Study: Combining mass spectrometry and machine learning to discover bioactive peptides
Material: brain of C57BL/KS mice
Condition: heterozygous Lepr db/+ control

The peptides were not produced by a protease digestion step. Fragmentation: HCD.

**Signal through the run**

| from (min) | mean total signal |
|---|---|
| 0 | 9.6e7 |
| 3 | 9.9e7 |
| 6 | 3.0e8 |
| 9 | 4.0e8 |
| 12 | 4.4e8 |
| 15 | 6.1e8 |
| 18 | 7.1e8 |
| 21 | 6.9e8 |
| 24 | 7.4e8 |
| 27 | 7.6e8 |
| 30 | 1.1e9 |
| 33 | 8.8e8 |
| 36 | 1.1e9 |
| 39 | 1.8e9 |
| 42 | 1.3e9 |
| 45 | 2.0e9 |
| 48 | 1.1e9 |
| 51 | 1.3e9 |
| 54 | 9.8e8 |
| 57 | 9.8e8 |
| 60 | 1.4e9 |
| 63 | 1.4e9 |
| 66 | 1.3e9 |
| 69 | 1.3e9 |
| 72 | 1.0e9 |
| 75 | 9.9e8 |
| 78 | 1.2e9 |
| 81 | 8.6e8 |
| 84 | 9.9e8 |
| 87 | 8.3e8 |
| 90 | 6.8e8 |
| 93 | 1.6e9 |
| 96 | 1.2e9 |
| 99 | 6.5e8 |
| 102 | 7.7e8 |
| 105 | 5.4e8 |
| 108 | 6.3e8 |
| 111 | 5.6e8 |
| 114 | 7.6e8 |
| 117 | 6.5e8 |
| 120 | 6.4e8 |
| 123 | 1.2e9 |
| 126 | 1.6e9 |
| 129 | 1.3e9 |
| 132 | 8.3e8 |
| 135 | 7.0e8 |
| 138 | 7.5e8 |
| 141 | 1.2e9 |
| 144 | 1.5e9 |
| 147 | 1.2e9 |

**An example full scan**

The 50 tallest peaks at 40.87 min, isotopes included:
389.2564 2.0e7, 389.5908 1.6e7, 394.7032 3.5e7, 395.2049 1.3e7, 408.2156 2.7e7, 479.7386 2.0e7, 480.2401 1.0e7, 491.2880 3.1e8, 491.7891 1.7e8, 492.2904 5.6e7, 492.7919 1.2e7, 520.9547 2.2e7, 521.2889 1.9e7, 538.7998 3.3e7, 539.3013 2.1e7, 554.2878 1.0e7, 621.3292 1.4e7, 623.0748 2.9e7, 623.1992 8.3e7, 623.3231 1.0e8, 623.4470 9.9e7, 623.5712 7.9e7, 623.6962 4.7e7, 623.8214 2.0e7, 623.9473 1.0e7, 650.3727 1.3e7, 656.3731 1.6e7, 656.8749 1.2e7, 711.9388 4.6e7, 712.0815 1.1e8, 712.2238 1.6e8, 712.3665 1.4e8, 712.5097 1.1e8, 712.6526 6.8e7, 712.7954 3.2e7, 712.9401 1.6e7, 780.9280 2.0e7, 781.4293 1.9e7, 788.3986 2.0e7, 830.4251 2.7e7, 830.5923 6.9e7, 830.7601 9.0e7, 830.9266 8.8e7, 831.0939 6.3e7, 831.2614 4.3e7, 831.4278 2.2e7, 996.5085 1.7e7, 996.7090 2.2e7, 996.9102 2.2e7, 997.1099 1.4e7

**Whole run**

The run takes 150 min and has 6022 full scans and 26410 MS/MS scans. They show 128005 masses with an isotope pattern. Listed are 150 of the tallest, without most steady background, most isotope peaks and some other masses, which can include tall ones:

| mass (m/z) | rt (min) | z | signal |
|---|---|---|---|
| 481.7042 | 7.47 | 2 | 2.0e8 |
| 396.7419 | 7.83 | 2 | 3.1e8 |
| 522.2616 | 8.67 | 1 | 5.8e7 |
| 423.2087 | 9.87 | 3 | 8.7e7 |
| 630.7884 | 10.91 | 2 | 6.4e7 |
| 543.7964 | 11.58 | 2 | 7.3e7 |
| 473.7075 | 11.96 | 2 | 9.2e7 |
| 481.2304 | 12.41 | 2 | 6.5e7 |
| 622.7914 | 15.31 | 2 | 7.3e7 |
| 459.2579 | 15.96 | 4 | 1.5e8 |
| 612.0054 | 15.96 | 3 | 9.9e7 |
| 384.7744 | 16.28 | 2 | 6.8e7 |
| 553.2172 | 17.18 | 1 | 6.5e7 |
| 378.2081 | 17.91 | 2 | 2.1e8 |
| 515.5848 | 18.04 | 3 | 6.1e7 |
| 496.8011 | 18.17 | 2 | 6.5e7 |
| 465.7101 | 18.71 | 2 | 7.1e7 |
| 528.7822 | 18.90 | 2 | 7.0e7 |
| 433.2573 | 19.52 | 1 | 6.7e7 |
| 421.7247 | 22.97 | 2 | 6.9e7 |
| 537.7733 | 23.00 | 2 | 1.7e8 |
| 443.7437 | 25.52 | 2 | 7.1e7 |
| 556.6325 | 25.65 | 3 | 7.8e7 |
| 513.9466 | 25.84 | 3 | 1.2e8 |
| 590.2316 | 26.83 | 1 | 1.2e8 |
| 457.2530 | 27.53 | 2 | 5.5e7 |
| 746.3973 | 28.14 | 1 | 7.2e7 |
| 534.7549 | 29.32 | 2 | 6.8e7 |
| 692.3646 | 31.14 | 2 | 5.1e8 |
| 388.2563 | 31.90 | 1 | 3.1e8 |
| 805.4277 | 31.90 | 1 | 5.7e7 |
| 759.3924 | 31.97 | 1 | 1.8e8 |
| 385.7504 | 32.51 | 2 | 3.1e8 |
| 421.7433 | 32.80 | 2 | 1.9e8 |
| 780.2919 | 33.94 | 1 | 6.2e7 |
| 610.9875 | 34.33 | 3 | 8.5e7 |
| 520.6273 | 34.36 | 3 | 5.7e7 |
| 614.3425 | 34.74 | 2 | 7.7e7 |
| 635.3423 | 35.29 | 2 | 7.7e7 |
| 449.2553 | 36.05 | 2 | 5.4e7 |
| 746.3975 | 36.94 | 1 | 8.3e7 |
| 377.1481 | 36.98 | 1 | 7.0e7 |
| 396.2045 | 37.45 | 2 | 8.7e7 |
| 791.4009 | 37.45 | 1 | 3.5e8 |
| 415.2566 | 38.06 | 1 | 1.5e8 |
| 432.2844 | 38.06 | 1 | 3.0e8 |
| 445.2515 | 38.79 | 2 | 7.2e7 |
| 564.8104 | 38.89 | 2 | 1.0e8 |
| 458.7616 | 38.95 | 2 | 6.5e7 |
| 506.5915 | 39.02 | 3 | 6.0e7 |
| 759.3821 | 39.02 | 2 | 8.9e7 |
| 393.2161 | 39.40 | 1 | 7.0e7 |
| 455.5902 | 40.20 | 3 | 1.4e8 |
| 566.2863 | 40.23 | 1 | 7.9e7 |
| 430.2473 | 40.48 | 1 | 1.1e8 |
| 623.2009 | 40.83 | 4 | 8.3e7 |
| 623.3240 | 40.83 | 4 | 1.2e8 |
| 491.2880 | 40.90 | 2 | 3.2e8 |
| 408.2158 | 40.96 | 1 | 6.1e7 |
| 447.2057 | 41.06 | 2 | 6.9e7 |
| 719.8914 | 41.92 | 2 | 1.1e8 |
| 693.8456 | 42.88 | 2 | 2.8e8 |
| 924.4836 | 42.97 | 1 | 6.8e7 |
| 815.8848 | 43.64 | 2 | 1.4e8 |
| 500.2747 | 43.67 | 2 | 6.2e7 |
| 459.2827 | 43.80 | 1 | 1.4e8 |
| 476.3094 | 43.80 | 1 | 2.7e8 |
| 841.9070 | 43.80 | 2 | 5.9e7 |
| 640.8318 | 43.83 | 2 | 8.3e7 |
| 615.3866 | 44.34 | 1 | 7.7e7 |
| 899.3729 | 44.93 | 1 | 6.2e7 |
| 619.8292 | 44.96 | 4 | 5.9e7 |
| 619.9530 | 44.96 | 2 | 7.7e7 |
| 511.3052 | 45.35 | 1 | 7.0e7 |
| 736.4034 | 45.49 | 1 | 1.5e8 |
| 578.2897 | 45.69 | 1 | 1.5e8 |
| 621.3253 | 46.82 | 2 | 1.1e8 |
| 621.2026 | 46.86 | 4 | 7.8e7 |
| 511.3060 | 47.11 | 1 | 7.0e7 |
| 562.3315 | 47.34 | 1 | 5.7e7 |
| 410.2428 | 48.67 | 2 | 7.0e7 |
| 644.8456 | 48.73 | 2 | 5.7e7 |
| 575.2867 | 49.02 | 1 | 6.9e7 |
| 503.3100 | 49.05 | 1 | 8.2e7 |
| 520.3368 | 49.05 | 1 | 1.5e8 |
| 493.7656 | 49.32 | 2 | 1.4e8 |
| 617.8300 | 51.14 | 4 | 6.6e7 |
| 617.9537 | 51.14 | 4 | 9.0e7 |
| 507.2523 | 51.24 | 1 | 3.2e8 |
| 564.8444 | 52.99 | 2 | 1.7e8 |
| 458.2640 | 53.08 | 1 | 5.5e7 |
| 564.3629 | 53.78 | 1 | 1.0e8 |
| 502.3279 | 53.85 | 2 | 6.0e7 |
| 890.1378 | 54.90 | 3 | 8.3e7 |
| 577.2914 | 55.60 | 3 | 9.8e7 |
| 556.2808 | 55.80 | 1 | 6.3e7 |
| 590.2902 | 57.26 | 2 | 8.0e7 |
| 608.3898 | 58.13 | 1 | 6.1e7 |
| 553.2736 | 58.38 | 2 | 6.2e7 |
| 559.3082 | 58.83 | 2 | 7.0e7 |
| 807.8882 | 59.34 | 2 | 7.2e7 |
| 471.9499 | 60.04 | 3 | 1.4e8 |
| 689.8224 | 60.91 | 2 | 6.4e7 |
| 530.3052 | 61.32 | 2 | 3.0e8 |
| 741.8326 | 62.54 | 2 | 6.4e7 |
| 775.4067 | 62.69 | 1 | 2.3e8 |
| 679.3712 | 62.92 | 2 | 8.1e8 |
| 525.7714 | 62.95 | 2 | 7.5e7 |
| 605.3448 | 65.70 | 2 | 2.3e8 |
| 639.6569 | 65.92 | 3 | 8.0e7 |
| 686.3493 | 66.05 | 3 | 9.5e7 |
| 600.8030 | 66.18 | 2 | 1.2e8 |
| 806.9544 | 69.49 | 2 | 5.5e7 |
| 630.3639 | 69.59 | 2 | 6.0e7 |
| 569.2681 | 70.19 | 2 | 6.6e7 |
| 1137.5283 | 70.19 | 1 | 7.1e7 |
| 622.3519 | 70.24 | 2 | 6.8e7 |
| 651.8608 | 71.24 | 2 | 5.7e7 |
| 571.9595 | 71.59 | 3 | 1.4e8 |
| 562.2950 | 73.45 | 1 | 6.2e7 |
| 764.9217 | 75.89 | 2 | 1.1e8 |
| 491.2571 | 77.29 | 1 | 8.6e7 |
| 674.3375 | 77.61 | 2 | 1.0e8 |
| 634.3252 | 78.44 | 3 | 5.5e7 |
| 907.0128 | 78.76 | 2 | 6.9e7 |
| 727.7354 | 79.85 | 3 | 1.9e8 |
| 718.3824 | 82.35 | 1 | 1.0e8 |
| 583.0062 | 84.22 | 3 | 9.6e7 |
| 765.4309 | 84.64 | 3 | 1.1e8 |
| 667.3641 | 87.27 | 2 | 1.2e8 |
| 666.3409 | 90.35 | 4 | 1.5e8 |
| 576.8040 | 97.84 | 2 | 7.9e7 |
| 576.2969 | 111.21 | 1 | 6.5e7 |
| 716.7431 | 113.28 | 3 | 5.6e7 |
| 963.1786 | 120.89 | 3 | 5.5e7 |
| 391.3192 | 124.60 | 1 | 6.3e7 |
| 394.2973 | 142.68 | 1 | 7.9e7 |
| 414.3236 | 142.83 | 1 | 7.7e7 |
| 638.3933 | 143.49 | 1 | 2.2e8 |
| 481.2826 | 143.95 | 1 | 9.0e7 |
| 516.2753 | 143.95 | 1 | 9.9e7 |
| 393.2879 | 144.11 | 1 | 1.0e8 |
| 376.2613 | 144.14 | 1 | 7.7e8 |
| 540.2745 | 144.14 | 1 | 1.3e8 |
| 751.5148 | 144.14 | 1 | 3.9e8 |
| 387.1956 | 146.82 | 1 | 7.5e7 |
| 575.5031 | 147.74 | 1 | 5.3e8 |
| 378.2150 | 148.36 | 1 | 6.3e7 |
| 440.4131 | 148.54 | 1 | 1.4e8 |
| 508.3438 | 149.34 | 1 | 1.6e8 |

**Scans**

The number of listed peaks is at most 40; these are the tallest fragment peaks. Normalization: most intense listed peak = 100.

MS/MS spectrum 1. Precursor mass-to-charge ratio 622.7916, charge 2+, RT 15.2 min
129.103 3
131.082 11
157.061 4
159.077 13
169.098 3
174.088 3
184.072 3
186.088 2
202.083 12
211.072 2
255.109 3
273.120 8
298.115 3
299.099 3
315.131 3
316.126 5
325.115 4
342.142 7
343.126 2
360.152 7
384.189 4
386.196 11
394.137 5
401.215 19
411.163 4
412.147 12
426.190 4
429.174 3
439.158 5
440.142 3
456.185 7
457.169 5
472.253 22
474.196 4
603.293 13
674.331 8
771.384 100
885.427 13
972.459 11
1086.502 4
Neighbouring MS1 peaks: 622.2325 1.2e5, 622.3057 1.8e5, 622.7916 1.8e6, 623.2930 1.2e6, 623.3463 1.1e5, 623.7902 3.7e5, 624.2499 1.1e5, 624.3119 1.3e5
Suggested sequence: SANSNPAMAPRE
How sure: confident, 99%
Other possibilities: none close
From: Somatostatin (Sst, P60041)
Peaks accounted for:
129.103 3 ?
131.082 11 a2
157.061 4 ?
159.077 13 b2
169.098 3 int(PA)
174.088 3 int(NS-CO)
184.072 3 int(NS-H2O)
186.088 2 int(AN)
202.083 12 int(NS)
211.072 2 ?
255.109 3 b3-H2O
273.120 8 b3
298.115 3 int(NSN-H2O)
299.099 3 ?
315.131 3 ?
316.126 5 int(NSN)
325.115 4 ?
342.142 7 b4-H2O
343.126 2 b4-NH3
360.152 7 b4
384.189 4 y3-NH3
386.196 11 y7++
394.137 5 ?
401.215 19 y3
411.163 4 ?
412.147 12 ?
426.190 4 ?
429.174 3 ?
439.158 5 ?
440.142 3 ?
456.185 7 b5-H2O
457.169 5 b5-NH3
472.253 22 y4
474.196 4 b5
603.293 13 y5
674.331 8 y6
771.384 100 y7
885.427 13 y8
972.459 11 y9
1086.502 4 y10

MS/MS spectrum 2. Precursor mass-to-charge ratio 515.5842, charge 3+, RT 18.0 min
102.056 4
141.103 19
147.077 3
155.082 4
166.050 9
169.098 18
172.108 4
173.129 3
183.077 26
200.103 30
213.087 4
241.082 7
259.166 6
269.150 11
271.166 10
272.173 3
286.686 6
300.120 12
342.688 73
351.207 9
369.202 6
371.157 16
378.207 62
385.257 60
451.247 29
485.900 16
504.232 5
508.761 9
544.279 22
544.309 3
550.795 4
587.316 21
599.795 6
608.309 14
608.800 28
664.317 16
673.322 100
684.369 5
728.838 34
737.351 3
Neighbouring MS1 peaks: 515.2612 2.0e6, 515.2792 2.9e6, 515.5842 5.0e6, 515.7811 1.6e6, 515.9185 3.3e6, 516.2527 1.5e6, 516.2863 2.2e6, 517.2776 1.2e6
Suggested sequence: AQEEADAEERRLQ
How sure: confident, 99%
Other possibilities: none close
From: Neurosecretory protein VGF (Vgf, Q0VGU4)
Peaks accounted for:
102.056 4 imm. E
141.103 19 ?
147.077 3 y1
155.082 4 ?
166.050 9 ?
169.098 18 ?
172.108 4 a2
173.129 3 ?
183.077 26 b2-NH3
200.103 30 b2
213.087 4 ?
241.082 7 ?
259.166 6 ?
269.150 11 ?
271.166 10 ?
272.173 3 ?
286.686 6 y4++
300.120 12 ?
342.688 73 ?
351.207 9 y5++
369.202 6 ?
371.157 16 ?
378.207 62 ?
385.257 60 ?
451.247 29 y7++
485.900 16 ?
504.232 5 ?
508.761 9 y8++
544.279 22 y9++
544.309 3 ?
550.795 4 ?
587.316 21 ?
599.795 6 y10-H2O++
608.309 14 ?
608.800 28 y10++
664.317 16 y11-H2O++
673.322 100 y11++
684.369 5 ?
728.838 34 y12-NH3++
737.351 3 y12++

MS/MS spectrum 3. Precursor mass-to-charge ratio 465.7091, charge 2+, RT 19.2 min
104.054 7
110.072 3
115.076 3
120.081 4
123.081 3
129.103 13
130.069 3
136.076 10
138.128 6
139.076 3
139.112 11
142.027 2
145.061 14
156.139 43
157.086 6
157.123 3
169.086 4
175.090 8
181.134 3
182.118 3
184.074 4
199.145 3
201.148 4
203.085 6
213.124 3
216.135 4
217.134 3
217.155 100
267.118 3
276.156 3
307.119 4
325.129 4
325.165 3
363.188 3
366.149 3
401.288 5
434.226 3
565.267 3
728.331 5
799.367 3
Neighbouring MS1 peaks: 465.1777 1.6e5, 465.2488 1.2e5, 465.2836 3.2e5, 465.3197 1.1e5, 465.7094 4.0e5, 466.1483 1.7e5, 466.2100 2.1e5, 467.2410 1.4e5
Suggested sequence: MAYMASKE
How sure: confident, 99%
Other possibilities: none close
From: Glyceraldehyde-3-phosphate dehydrogenase (Gapdh, P16858)
Peaks accounted for:
104.054 7 imm. M
110.072 3 ?
115.076 3 ?
120.081 4 ?
123.081 3 ?
129.103 13 ?
130.069 3 ?
136.076 10 imm. Y
138.128 6 ?
139.076 3 ?
139.112 11 ?
142.027 2 ?
145.061 14 ?
156.139 43 ?
157.086 6 ?
157.123 3 ?
169.086 4 ?
175.090 8 a2
181.134 3 ?
182.118 3 ?
184.074 4 ?
199.145 3 ?
201.148 4 ?
203.085 6 b2
213.124 3 ?
216.135 4 ?
217.134 3 ?
217.155 100 ?
267.118 3 ?
276.156 3 y2
307.119 4 ?
325.129 4 ?
325.165 3 ?
363.188 3 y3
366.149 3 b3
401.288 5 ?
434.226 3 y4
565.267 3 y5
728.331 5 y6
799.367 3 y7

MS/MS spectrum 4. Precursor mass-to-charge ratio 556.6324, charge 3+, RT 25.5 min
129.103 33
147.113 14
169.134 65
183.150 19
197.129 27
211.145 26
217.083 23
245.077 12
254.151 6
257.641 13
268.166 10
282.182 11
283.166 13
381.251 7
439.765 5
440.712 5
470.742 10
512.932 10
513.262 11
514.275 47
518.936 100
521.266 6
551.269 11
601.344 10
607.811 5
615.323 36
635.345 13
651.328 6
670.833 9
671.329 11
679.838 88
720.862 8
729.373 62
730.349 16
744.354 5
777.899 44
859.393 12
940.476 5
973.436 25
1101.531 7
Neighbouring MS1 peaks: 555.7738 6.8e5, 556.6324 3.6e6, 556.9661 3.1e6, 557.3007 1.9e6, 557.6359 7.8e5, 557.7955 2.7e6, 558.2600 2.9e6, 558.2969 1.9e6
Suggested sequence: IPVGSLKNEDTPNRQ
How sure: confident, 99%
Other possibilities: none close
From: Secretogranin-2 (Scg2, Q03517)
Peaks accounted for:
129.103 33 ?
147.113 14 ?
169.134 65 int(PV-CO)
183.150 19 a2
197.129 27 int(PV)
211.145 26 b2
217.083 23 int(DT)
245.077 12 int(ED)
254.151 6 int(PVG)
257.641 13 y4++
268.166 10 ?
282.182 11 ?
283.166 13 ?
381.251 7 ?
439.765 5 ?
440.712 5 ?
470.742 10 ?
512.932 10 ?
513.262 11 ?
514.275 47 y4
518.936 100 y14+++
521.266 6 ?
551.269 11 y9++
601.344 10 ?
607.811 5 y10++
615.323 36 y5
635.345 13 ?
651.328 6 y11++
670.833 9 y12-H2O++
671.329 11 y12-NH3++
679.838 88 y12++
720.862 8 y13-NH3++
729.373 62 y13++
730.349 16 y6
744.354 5 ?
777.899 44 y14++
859.393 12 y7
940.476 5 ?
973.436 25 y8
1101.531 7 y9

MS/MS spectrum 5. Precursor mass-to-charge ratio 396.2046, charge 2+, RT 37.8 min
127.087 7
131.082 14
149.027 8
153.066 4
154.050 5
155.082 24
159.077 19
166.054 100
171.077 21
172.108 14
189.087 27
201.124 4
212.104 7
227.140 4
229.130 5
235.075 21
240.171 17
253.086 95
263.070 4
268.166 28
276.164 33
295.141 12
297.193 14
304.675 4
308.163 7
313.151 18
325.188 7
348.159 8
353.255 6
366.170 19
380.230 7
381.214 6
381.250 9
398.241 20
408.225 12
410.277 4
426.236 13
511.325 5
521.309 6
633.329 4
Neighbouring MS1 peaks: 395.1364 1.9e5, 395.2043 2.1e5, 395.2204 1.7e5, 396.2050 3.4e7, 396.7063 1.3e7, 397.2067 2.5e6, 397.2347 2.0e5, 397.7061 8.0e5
Suggested sequence: TGPGILSM[Oxidation]
How sure: leaning, 80%
Other possibilities: TGPGLLSM[Oxidation] - doubtful, 15%
Leucine and isoleucine cannot be told apart here.
From: Peptidyl-prolyl cis-trans isomerase A (Ppia, P17742) (or a close relative)
Peaks accounted for under the best match:
127.087 7 int(GP-CO)
131.082 14 a2
149.027 8 ?
153.066 4 ?
154.050 5 ?
155.082 24 int(GP)
159.077 19 b2
166.054 100 y1
171.077 21 ?
172.108 14 ?
189.087 27 y2-CH4SO
201.124 4 int(LS)
212.104 7 int(GPG)
227.140 4 ?
229.130 5 ?
235.075 21 y2-H2O
240.171 17 ?
253.086 95 y2
263.070 4 ?
268.166 28 int(PGI)
276.164 33 ?
295.141 12 b4-H2O
297.193 14 ?
304.675 4 ?
308.163 7 ?
313.151 18 b4
325.188 7 int(GPGI)
348.159 8 y3-H2O
353.255 6 ?
366.170 19 y3
380.230 7 ?
381.214 6 ?
381.250 9 int(PGIL)
398.241 20 a5
408.225 12 b5-H2O
410.277 4 ?
426.236 13 b5
511.325 5 ?
521.309 6 b6-H2O
633.329 4 y6

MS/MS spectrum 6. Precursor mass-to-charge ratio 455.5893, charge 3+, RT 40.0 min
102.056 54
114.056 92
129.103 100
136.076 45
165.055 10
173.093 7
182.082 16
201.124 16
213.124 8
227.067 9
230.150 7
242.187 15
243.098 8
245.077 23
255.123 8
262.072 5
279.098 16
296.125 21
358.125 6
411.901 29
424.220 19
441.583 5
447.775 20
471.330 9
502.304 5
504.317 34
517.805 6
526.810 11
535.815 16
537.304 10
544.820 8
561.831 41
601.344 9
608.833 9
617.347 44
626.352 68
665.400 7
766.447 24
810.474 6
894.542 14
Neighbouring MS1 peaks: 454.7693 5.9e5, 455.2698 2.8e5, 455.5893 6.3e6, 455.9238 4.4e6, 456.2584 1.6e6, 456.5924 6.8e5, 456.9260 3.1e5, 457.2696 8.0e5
Suggested sequence: [Acetyl]-AEDIKTKIKNY
How sure: confident, 99%
Other possibilities: none close
From: Cytochrome c oxidase subunit 6B1 (Cox6b1, P56391)
Peaks accounted for:
102.056 54 imm. E
114.056 92 b1
129.103 100 ?
136.076 45 imm. Y
165.055 10 ?
173.093 7 ?
182.082 16 y1
201.124 16 ?
213.124 8 ?
227.067 9 int(ED-H2O)
230.150 7 int(KT)
242.187 15 int(IK)
243.098 8 b2
245.077 23 int(ED)
255.123 8 ?
262.072 5 ?
279.098 16 y2-NH3
296.125 21 y2
358.125 6 b3
411.901 29 ?
424.220 19 y3
441.583 5 ?
447.775 20 y7++
471.330 9 int(IKTK)
502.304 5 ?
504.317 34 y8++
517.805 6 ?
526.810 11 ?
535.815 16 ?
537.304 10 y4
544.820 8 ?
561.831 41 y9++
601.344 9 ?
608.833 9 ?
617.347 44 y10-H2O++
626.352 68 y10++
665.400 7 y5
766.447 24 y6
810.474 6 ?
894.542 14 y7

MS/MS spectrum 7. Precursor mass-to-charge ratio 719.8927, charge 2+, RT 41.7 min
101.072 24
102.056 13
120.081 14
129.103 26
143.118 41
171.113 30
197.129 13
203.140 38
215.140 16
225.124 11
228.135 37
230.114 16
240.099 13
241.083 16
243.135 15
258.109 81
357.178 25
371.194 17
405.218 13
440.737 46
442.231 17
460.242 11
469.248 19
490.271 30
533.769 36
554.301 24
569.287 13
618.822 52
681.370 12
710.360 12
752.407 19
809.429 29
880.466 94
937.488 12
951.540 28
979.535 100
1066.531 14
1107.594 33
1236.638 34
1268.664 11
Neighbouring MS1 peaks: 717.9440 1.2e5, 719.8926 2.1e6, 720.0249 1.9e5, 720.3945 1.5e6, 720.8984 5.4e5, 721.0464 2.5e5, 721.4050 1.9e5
Suggested sequence: AVPRGEAAGAVQELA
How sure: confident, 99%
Other possibilities: none close
From: ProSAAS (Pcsk1n, Q9QXV0)
Peaks accounted for:
101.072 24 imm. Q
102.056 13 imm. E
120.081 14 ?
129.103 26 ?
143.118 41 a2
171.113 30 b2
197.129 13 int(VP)
203.140 38 y2
215.140 16 int(EL-CO)
225.124 11 int(EL-H2O)
228.135 37 int(VQ)
230.114 16 int(QE-CO)
240.099 13 int(QE-H2O)
241.083 16 ?
243.135 15 int(EL)
258.109 81 int(QE)
357.178 25 int(VQE)
371.194 17 int(QEL)
405.218 13 b9++
440.737 46 b10++
442.231 17 y4-H2O
460.242 11 y4
469.248 19 ?
490.271 30 b11++
533.769 36 ?
554.301 24 b12++
569.287 13 ?
618.822 52 b13++
681.370 12 b7
710.360 12 ?
752.407 19 b8
809.429 29 b9
880.466 94 b10
937.488 12 ?
951.540 28 a11
979.535 100 b11
1066.531 14 ?
1107.594 33 b12
1236.638 34 b13
1268.664 11 y13

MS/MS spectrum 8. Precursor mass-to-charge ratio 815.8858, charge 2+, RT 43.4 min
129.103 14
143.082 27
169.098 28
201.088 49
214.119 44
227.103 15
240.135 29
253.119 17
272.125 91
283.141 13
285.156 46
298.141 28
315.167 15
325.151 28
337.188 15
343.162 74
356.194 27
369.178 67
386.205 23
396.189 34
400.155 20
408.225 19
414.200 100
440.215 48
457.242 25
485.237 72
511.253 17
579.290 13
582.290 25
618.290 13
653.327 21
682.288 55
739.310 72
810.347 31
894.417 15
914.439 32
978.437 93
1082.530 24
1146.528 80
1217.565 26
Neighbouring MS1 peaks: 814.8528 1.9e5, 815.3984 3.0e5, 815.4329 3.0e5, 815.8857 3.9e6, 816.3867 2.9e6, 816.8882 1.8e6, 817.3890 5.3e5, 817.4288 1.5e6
Suggested sequence: AEAAAAPAPAAGPGQM[Oxidation]SF
How sure: confident, 99%
Other possibilities: none close
From: ATP synthase F(1) complex subunit delta, mitochondrial (Atp5f1d, Q9D3D9)
Peaks accounted for:
129.103 14 ?
143.082 27 int(AA)
169.098 28 int(AP)
201.088 49 b2
214.119 44 int(AAA)
227.103 15 ?
240.135 29 int(AAP)
253.119 17 y2
272.125 91 b3
283.141 13 int(PGQ)
285.156 46 int(AAAA)
298.141 28 ?
315.167 15 a4
325.151 28 b4-H2O
337.188 15 int(APAP)
343.162 74 b4
356.194 27 ?
369.178 67 ?
386.205 23 a5
396.189 34 b5-H2O
400.155 20 y3
408.225 19 int(PAPAA)
414.200 100 b5
440.215 48 ?
457.242 25 a6
485.237 72 b6
511.253 17 ?
579.290 13 ?
582.290 25 b7
618.290 13 y6-CH4SO
653.327 21 b8
682.288 55 y6
739.310 72 y7
810.347 31 y8
894.417 15 ?
914.439 32 y10-CH4SO
978.437 93 y10
1082.530 24 y12-CH4SO
1146.528 80 y12
1217.565 26 y13

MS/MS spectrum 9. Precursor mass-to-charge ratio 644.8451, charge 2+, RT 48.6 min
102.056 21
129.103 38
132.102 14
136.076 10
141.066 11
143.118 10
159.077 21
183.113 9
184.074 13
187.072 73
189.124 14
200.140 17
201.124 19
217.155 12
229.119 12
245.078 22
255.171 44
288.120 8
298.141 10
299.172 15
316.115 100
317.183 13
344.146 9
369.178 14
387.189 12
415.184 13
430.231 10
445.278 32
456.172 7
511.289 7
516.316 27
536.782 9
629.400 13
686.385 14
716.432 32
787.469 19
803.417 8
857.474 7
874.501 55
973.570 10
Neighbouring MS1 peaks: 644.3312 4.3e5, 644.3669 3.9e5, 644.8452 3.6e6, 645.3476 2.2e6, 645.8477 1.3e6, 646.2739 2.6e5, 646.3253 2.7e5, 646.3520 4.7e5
Suggested sequence: ADEVSASLAKQGL
How sure: confident, 99%
Other possibilities: none close
From: Microtubule-associated protein tau (Mapt, P10637)
Peaks accounted for:
102.056 21 imm. E
129.103 38 ?
132.102 14 y1
136.076 10 ?
141.066 11 ?
143.118 10 ?
159.077 21 a2
183.113 9 int(SL-H2O)
184.074 13 ?
187.072 73 b2
189.124 14 y2
200.140 17 int(AK)
201.124 19 int(SL)
217.155 12 ?
229.119 12 int(EV)
245.078 22 int(DE)
255.171 44 ?
288.120 8 a3
298.141 10 ?
299.172 15 y3-H2O
316.115 100 b3
317.183 13 y3
344.146 9 int(DEV)
369.178 14 ?
387.189 12 a4
415.184 13 b4
430.231 10 ?
445.278 32 y4
456.172 7 ?
511.289 7 ?
516.316 27 y5
536.782 9 ?
629.400 13 y6
686.385 14 ?
716.432 32 y7
787.469 19 y8
803.417 8 ?
857.474 7 y9-NH3
874.501 55 y9
973.570 10 y10

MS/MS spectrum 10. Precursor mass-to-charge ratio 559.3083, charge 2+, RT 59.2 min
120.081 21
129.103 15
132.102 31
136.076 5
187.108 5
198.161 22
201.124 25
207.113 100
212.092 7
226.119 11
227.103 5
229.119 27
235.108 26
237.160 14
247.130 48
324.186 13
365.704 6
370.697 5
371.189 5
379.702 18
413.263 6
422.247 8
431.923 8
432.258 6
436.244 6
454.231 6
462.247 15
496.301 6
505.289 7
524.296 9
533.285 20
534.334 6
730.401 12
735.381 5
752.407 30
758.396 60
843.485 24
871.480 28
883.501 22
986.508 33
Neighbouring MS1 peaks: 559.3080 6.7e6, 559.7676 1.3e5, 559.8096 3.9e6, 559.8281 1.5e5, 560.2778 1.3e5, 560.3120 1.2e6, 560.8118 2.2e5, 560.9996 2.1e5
Suggested sequence: SFARAPQLDL
How sure: confident, 99%
Other possibilities: none close
From: Secretogranin-1 (Chgb, P16014)
Peaks accounted for:
120.081 21 imm. F
129.103 15 ?
132.102 31 y1
136.076 5 ?
187.108 5 ?
198.161 22 ?
201.124 25 ?
207.113 100 a2
212.092 7 ?
226.119 11 int(PQ)
227.103 5 ?
229.119 27 y2-H2O
235.108 26 b2
237.160 14 ?
247.130 48 y2
324.186 13 ?
365.704 6 ?
370.697 5 b7-H2O++
371.189 5 b7-NH3++
379.702 18 b7++
413.263 6 ?
422.247 8 ?
431.923 8 ?
432.258 6 ?
436.244 6 b8++
454.231 6 int(PQLD)
462.247 15 b4
496.301 6 ?
505.289 7 a5
524.296 9 ?
533.285 20 b5
534.334 6 ?
730.401 12 a7
735.381 5 ?
752.407 30 ?
758.396 60 b7
843.485 24 a8
871.480 28 b8
883.501 22 y8
986.508 33 b9

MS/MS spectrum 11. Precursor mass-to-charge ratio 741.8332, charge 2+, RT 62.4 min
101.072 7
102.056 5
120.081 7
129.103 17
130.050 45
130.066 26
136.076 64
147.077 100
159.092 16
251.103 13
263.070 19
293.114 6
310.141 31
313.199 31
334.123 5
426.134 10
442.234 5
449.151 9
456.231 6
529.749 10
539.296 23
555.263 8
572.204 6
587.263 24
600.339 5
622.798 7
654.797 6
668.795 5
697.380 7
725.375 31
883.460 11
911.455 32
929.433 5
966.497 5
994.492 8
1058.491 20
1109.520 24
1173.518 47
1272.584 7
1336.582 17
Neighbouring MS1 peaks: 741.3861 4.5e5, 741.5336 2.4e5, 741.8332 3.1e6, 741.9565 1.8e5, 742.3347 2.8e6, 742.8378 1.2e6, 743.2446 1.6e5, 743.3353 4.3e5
Suggested sequence: VGRPEWWM[Oxidation]DYQ
How sure: confident, 99%
Other possibilities: none close
From: Proenkephalin-A (Penk, P22005)
Peaks accounted for:
101.072 7 imm. Q
102.056 5 imm. E
120.081 7 ?
129.103 17 a2
130.050 45 y1-NH3
130.066 26 ?
136.076 64 imm. Y
147.077 100 y1
159.092 16 imm. W
251.103 13 ?
263.070 19 int(M[Oxidation]D)
293.114 6 y2-NH3
310.141 31 y2
313.199 31 b3
334.123 5 int(WM[Oxidation])
426.134 10 int(M[Oxidation]DY)
442.234 5 ?
449.151 9 int(WM[Oxidation]D)
456.231 6 b7++
529.749 10 b8++
539.296 23 b5
555.263 8 ?
572.204 6 y4
587.263 24 b9++
600.339 5 ?
622.798 7 ?
654.797 6 ?
668.795 5 b10++
697.380 7 a6
725.375 31 b6
883.460 11 a7
911.455 32 b7
929.433 5 ?
966.497 5 ?
994.492 8 b8-CH4SO
1058.491 20 b8
1109.520 24 b9-CH4SO
1173.518 47 b9
1272.584 7 b10-CH4SO
1336.582 17 b10

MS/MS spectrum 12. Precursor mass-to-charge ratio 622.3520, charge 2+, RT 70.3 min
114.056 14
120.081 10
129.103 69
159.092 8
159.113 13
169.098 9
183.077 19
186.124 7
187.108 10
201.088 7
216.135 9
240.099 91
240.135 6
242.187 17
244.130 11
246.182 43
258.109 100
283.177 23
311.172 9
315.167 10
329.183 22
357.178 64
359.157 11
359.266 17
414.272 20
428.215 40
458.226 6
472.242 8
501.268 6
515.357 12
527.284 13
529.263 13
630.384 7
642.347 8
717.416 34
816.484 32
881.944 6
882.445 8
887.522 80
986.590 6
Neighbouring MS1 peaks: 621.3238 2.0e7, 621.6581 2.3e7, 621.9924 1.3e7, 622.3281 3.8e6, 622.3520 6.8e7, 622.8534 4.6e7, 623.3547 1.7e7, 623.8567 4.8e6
Suggested sequence: [Acetyl]-ASGVAVSDGVIKV
How sure: confident, 99%
Other possibilities: none close
From: Cofilin-1 (Cfl1, P18760)
Peaks accounted for:
114.056 14 b1
120.081 10 ?
129.103 69 ?
159.092 8 ?
159.113 13 int(VS-CO)
169.098 9 int(VS-H2O)
183.077 19 b2-H2O
186.124 7 ?
187.108 10 int(VS)
201.088 7 b2
216.135 9 ?
240.099 91 b3-H2O
240.135 6 ?
242.187 17 int(IK)
244.130 11 int(SGV)
246.182 43 y2
258.109 100 b3
283.177 23 ?
311.172 9 ?
315.167 10 int(SGVA)
329.183 22 a4
357.178 64 b4
359.157 11 int(VSDG)
359.266 17 y3
414.272 20 ?
428.215 40 b5
458.226 6 ?
472.242 8 ?
501.268 6 ?
515.357 12 y5
527.284 13 b6
529.263 13 ?
630.384 7 y6
642.347 8 ?
717.416 34 y7
816.484 32 y8
881.944 6 ?
882.445 8 ?
887.522 80 y9
986.590 6 y10

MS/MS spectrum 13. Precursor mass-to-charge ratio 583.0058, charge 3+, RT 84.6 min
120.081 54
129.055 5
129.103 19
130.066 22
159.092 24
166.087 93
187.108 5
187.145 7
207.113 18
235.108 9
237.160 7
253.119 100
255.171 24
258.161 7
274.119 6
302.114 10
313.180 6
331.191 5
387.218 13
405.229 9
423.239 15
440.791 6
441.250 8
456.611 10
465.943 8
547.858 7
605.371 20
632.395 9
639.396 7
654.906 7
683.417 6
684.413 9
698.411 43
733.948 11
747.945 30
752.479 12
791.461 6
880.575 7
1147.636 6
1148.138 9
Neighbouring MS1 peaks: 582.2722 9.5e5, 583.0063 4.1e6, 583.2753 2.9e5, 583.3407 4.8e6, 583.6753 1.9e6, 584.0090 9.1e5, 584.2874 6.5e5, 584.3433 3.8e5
Suggested sequence: [Acetyl]-AGRKLALKTIDWVSF
How sure: confident, 98%
Other possibilities: none close
From: ATP synthase peripheral stalk subunit d, mitochondrial (Atp5pd, Q9DCX2)
Peaks accounted for:
120.081 54 imm. F
129.055 5 ?
129.103 19 ?
130.066 22 ?
159.092 24 imm. W
166.087 93 y1
187.108 5 int(VS)
187.145 7 ?
207.113 18 ?
235.108 9 y2-H2O
237.160 7 ?
253.119 100 y2
255.171 24 ?
258.161 7 ?
274.119 6 int(DW-CO)
302.114 10 int(DW)
313.180 6 ?
331.191 5 ?
387.218 13 ?
405.229 9 ?
423.239 15 ?
440.791 6 b8++
441.250 8 ?
456.611 10 ?
465.943 8 ?
547.858 7 b10++
605.371 20 b11++
632.395 9 ?
639.396 7 b6
654.906 7 ?
683.417 6 ?
684.413 9 ?
698.411 43 b12++
733.948 11 ?
747.945 30 b13++
752.479 12 b7
791.461 6 b14++
880.575 7 b8
1147.636 6 ?
1148.138 9 ?

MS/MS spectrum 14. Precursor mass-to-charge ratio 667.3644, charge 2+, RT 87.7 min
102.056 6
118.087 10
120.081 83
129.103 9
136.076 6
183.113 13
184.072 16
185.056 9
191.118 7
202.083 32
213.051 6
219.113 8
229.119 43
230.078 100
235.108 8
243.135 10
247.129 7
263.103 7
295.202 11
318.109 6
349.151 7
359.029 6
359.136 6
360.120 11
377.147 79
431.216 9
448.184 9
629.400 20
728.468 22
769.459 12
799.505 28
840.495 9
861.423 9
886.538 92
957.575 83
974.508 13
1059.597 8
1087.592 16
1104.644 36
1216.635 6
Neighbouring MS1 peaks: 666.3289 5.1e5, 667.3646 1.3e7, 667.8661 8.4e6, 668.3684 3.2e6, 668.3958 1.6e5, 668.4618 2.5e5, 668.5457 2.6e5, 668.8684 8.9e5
Suggested sequence: NDFASAVRILEV
How sure: confident, 99%
Other possibilities: none close
From: Cytochrome c oxidase subunit 5A, mitochondrial (Cox5a, P12787)
Peaks accounted for:
102.056 6 imm. E
118.087 10 y1
120.081 83 imm. F
129.103 9 ?
136.076 6 ?
183.113 13 ?
184.072 16 ?
185.056 9 ?
191.118 7 int(FA-CO)
202.083 32 a2
213.051 6 b2-NH3
219.113 8 int(FA)
229.119 43 y2-H2O
230.078 100 b2
235.108 8 int(DF-CO)
243.135 10 int(LE)
247.129 7 y2
263.103 7 int(DF)
295.202 11 ?
318.109 6 ?
349.151 7 a3
359.029 6 ?
359.136 6 b3-H2O
360.120 11 b3-NH3
377.147 79 b3
431.216 9 b8++
448.184 9 b4
629.400 20 y5
728.468 22 y6
769.459 12 ?
799.505 28 y7
840.495 9 ?
861.423 9 b8
886.538 92 y8
957.575 83 y9
974.508 13 b9
1059.597 8 a10
1087.592 16 b10
1104.644 36 y10
1216.635 6 b11

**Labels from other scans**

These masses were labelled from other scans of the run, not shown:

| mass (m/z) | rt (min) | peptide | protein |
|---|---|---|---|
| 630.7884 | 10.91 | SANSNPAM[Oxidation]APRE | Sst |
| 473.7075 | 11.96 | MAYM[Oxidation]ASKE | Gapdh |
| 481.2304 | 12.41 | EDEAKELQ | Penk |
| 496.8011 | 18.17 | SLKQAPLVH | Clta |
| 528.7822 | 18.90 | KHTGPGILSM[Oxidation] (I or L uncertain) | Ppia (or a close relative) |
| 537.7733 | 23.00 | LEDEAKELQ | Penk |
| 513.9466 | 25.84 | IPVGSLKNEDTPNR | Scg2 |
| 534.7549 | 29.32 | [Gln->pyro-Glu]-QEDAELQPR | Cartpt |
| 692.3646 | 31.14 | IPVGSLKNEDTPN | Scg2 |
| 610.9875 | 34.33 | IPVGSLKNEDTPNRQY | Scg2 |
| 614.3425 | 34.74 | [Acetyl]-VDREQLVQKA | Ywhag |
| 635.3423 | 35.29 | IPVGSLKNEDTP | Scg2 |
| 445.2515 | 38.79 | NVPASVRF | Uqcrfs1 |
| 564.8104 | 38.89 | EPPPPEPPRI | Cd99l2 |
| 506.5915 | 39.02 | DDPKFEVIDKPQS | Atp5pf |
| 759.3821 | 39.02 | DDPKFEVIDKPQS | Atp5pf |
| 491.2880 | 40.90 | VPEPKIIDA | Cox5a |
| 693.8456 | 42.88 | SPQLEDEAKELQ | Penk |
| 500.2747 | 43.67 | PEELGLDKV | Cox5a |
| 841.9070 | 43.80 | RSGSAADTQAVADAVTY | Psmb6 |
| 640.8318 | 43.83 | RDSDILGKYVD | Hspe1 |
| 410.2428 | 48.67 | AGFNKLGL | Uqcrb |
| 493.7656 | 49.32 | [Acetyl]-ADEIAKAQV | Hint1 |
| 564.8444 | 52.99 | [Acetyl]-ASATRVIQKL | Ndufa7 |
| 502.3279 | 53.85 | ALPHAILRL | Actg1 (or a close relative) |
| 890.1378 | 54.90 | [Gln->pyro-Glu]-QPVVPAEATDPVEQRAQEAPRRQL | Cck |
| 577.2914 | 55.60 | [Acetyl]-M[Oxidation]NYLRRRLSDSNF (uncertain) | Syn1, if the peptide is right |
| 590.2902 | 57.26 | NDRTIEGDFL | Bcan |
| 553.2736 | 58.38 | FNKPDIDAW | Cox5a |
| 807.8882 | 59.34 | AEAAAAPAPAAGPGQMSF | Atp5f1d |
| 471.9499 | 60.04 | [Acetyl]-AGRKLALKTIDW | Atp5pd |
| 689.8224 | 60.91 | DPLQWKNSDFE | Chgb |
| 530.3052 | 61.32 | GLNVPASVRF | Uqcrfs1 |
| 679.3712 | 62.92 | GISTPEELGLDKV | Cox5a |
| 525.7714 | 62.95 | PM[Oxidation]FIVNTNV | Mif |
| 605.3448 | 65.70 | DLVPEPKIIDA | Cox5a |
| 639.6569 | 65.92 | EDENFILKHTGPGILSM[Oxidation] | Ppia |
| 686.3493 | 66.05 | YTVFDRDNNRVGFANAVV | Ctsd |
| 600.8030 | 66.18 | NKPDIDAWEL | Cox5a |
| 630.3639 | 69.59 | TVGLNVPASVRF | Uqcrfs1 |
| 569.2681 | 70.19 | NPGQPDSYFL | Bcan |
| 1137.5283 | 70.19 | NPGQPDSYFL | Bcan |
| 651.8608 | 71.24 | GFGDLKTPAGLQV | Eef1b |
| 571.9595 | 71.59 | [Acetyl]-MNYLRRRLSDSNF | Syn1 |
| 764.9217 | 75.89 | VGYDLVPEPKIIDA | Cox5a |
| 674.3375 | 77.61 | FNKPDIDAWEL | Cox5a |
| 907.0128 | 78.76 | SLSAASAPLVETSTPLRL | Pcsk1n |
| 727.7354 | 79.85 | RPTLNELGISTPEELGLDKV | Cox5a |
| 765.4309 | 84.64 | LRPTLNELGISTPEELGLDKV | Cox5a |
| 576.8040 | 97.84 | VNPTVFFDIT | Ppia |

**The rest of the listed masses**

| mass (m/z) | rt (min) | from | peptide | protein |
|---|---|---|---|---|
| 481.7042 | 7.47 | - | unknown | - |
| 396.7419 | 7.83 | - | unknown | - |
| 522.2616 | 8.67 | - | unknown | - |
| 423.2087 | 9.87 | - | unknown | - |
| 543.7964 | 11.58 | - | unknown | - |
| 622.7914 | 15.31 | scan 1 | SANSNPAMAPRE | Sst |
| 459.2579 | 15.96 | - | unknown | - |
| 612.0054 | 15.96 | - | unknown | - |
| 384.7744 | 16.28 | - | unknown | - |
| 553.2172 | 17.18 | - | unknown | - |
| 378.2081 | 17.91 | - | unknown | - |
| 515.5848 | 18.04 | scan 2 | AQEEADAEERRLQ | Vgf |
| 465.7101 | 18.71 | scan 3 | MAYMASKE | Gapdh |
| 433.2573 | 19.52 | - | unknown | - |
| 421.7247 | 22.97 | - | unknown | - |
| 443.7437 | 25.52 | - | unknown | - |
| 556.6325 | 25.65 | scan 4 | IPVGSLKNEDTPNRQ | Scg2 |
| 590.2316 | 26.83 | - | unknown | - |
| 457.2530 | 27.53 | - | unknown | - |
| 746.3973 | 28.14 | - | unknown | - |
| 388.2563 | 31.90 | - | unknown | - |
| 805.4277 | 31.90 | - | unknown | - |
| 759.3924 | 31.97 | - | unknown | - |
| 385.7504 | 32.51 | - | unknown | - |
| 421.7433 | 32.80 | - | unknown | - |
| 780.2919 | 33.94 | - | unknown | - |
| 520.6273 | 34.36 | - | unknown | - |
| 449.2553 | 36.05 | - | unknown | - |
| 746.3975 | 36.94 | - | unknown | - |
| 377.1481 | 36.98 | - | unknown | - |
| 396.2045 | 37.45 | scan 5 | TGPGILSM[Oxidation] (I or L uncertain) | Ppia (or a close relative) |
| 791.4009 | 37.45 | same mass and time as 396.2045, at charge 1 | TGPGILSM[Oxidation] (I or L uncertain) | Ppia (or a close relative) |
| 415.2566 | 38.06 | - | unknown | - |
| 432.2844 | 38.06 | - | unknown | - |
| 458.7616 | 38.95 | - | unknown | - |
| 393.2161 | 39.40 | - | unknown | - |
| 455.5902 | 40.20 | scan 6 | [Acetyl]-AEDIKTKIKNY | Cox6b1 |
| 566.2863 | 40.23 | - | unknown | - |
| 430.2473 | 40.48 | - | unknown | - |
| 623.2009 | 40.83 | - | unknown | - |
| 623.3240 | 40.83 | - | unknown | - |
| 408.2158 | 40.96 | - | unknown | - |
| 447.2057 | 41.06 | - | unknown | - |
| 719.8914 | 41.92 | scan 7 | AVPRGEAAGAVQELA | Pcsk1n |
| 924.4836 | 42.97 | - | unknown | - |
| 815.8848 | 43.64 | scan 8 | AEAAAAPAPAAGPGQM[Oxidation]SF | Atp5f1d |
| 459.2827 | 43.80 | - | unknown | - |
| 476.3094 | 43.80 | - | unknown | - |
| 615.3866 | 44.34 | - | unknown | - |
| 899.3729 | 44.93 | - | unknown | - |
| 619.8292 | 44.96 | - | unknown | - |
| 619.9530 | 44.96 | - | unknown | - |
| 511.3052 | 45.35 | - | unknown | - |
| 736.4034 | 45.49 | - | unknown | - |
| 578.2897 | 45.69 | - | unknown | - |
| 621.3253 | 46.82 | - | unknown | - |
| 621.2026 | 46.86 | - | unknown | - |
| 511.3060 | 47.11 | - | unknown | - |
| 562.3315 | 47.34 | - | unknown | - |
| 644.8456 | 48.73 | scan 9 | ADEVSASLAKQGL | Mapt |
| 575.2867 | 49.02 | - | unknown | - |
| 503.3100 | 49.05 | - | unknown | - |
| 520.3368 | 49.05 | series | likely an ethoxylated polymer, one of a series 44.026 Da apart in neutral mass | - |
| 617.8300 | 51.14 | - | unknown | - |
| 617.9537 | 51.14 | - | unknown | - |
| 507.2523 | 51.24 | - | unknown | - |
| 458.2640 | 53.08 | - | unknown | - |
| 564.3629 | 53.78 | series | likely an ethoxylated polymer, one of a series 44.026 Da apart in neutral mass | - |
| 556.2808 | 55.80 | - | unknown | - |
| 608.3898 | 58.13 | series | likely an ethoxylated polymer, one of a series 44.026 Da apart in neutral mass | - |
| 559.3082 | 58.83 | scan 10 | SFARAPQLDL | Chgb |
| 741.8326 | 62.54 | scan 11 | VGRPEWWM[Oxidation]DYQ | Penk |
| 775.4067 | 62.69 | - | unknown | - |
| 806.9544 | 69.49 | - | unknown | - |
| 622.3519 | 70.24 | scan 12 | [Acetyl]-ASGVAVSDGVIKV | Cfl1 |
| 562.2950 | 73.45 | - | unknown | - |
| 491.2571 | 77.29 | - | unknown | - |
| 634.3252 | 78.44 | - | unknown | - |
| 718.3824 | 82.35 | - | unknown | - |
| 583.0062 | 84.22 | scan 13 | [Acetyl]-AGRKLALKTIDWVSF | Atp5pd |
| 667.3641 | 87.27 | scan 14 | NDFASAVRILEV | Cox5a |
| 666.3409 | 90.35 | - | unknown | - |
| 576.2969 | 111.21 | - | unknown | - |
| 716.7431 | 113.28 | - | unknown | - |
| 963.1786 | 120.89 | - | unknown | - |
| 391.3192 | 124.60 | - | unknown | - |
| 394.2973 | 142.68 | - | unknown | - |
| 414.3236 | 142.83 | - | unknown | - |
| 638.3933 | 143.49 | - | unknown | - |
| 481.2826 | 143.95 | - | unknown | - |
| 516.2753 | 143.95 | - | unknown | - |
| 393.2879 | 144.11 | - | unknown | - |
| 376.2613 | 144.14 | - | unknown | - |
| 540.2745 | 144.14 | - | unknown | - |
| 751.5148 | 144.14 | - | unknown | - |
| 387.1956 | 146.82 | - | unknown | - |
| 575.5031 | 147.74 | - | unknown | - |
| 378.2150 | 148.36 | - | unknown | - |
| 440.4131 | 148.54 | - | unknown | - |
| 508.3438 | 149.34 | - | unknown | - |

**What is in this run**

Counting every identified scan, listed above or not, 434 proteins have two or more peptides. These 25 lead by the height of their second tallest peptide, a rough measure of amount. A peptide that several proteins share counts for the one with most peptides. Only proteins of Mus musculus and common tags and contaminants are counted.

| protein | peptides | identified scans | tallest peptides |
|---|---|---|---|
| Cytochrome c oxidase subunit 5A, mitochondrial (Cox5a, P12787) | 91 | 181 | 8.1e8 3.2e8 2.3e8 |
| Proenkephalin-A (Penk, P22005) | 57 | 89 | 2.8e8 1.7e8 6.5e7 |
| Secretogranin-2 (Scg2, Q03517) | 134 | 205 | 5.1e8 1.2e8 1.2e8 |
| ATP synthase peripheral stalk subunit d, mitochondrial (Atp5pd, Q9DCX2) | 58 | 85 | 1.4e8 9.6e7 3.0e7 |
| 10 kDa heat shock protein, mitochondrial (Hspe1, Q64433) | 33 | 45 | 3.0e8 8.3e7 3.7e7 |
| Peptidyl-prolyl cis-trans isomerase A (Ppia, P17742) | 72 | 117 | 8.7e7 8.0e7 7.9e7 |
| Peroxiredoxin-5, mitochondrial (Prdx5, P99029) | 13 | 18 | 1.1e8 7.6e7 2.8e7 |
| Cytochrome b-c1 complex subunit Rieske, mitochondrial (Uqcrfs1, Q9CR68) | 46 | 83 | 3.0e8 7.2e7 6.0e7 |
| ProSAAS (Pcsk1n, Q9QXV0) | 70 | 93 | 1.1e8 6.9e7 5.0e7 |
| Brevican core protein (Bcan, Q61361) | 39 | 48 | 8.0e7 6.6e7 4.7e7 |
| Secretogranin-1 (Chgb, P16014) | 137 | 181 | 7.0e7 6.4e7 5.2e7 |
| Phosphatidylethanolamine-binding protein 1 (Pebp1, P70296) | 68 | 97 | 8.0e7 5.8e7 4.3e7 |
| Somatostatin (Sst, P60041) | 53 | 69 | 7.3e7 5.1e7 2.2e7 |
| Macrophage migration inhibitory factor (Mif, P34884) | 44 | 68 | 7.5e7 5.1e7 5.0e7 |
| Neurosecretory protein VGF (Vgf, Q0VGU4) | 91 | 131 | 6.1e7 5.0e7 3.7e7 |
| Pro-MCH (Pmch, P56942) | 18 | 23 | 1.1e8 4.9e7 1.6e7 |
| Dihydropyrimidinase-related protein 2 (Dpysl2, O08553) | 23 | 29 | 7.5e7 4.8e7 1.2e7 |
| Cytochrome c oxidase subunit 6B1 (Cox6b1, P56391) | 15 | 35 | 1.4e8 4.6e7 3.6e7 |
| DnaJ homolog subfamily C member 5 (Dnajc5, P60904) | 23 | 35 | 4.5e7 4.3e7 1.3e7 |
| Actin, cytoplasmic 2 (Actg1, P63260) | 53 | 66 | 6.0e7 4.2e7 2.5e7 |
| Clathrin coat assembly protein AP180 (Snap91, Q61548) | 41 | 43 | 5.2e7 4.2e7 1.6e7 |
| Adenosine 5'-monophosphoramidase HINT1 (Hint1, P70349) | 29 | 38 | 1.4e8 4.2e7 2.7e7 |
| Elongation factor 1-beta (Eef1b, O70251) | 24 | 27 | 5.7e7 4.0e7 3.4e7 |
| Cerebellin-1 (Cbln1, Q9R171) | 5 | 9 | 4.5e7 3.9e7 2.0e7 |
| ATP synthase F(1) complex subunit delta, mitochondrial (Atp5f1d, Q9D3D9) | 51 | 69 | 1.4e8 3.8e7 3.2e7 |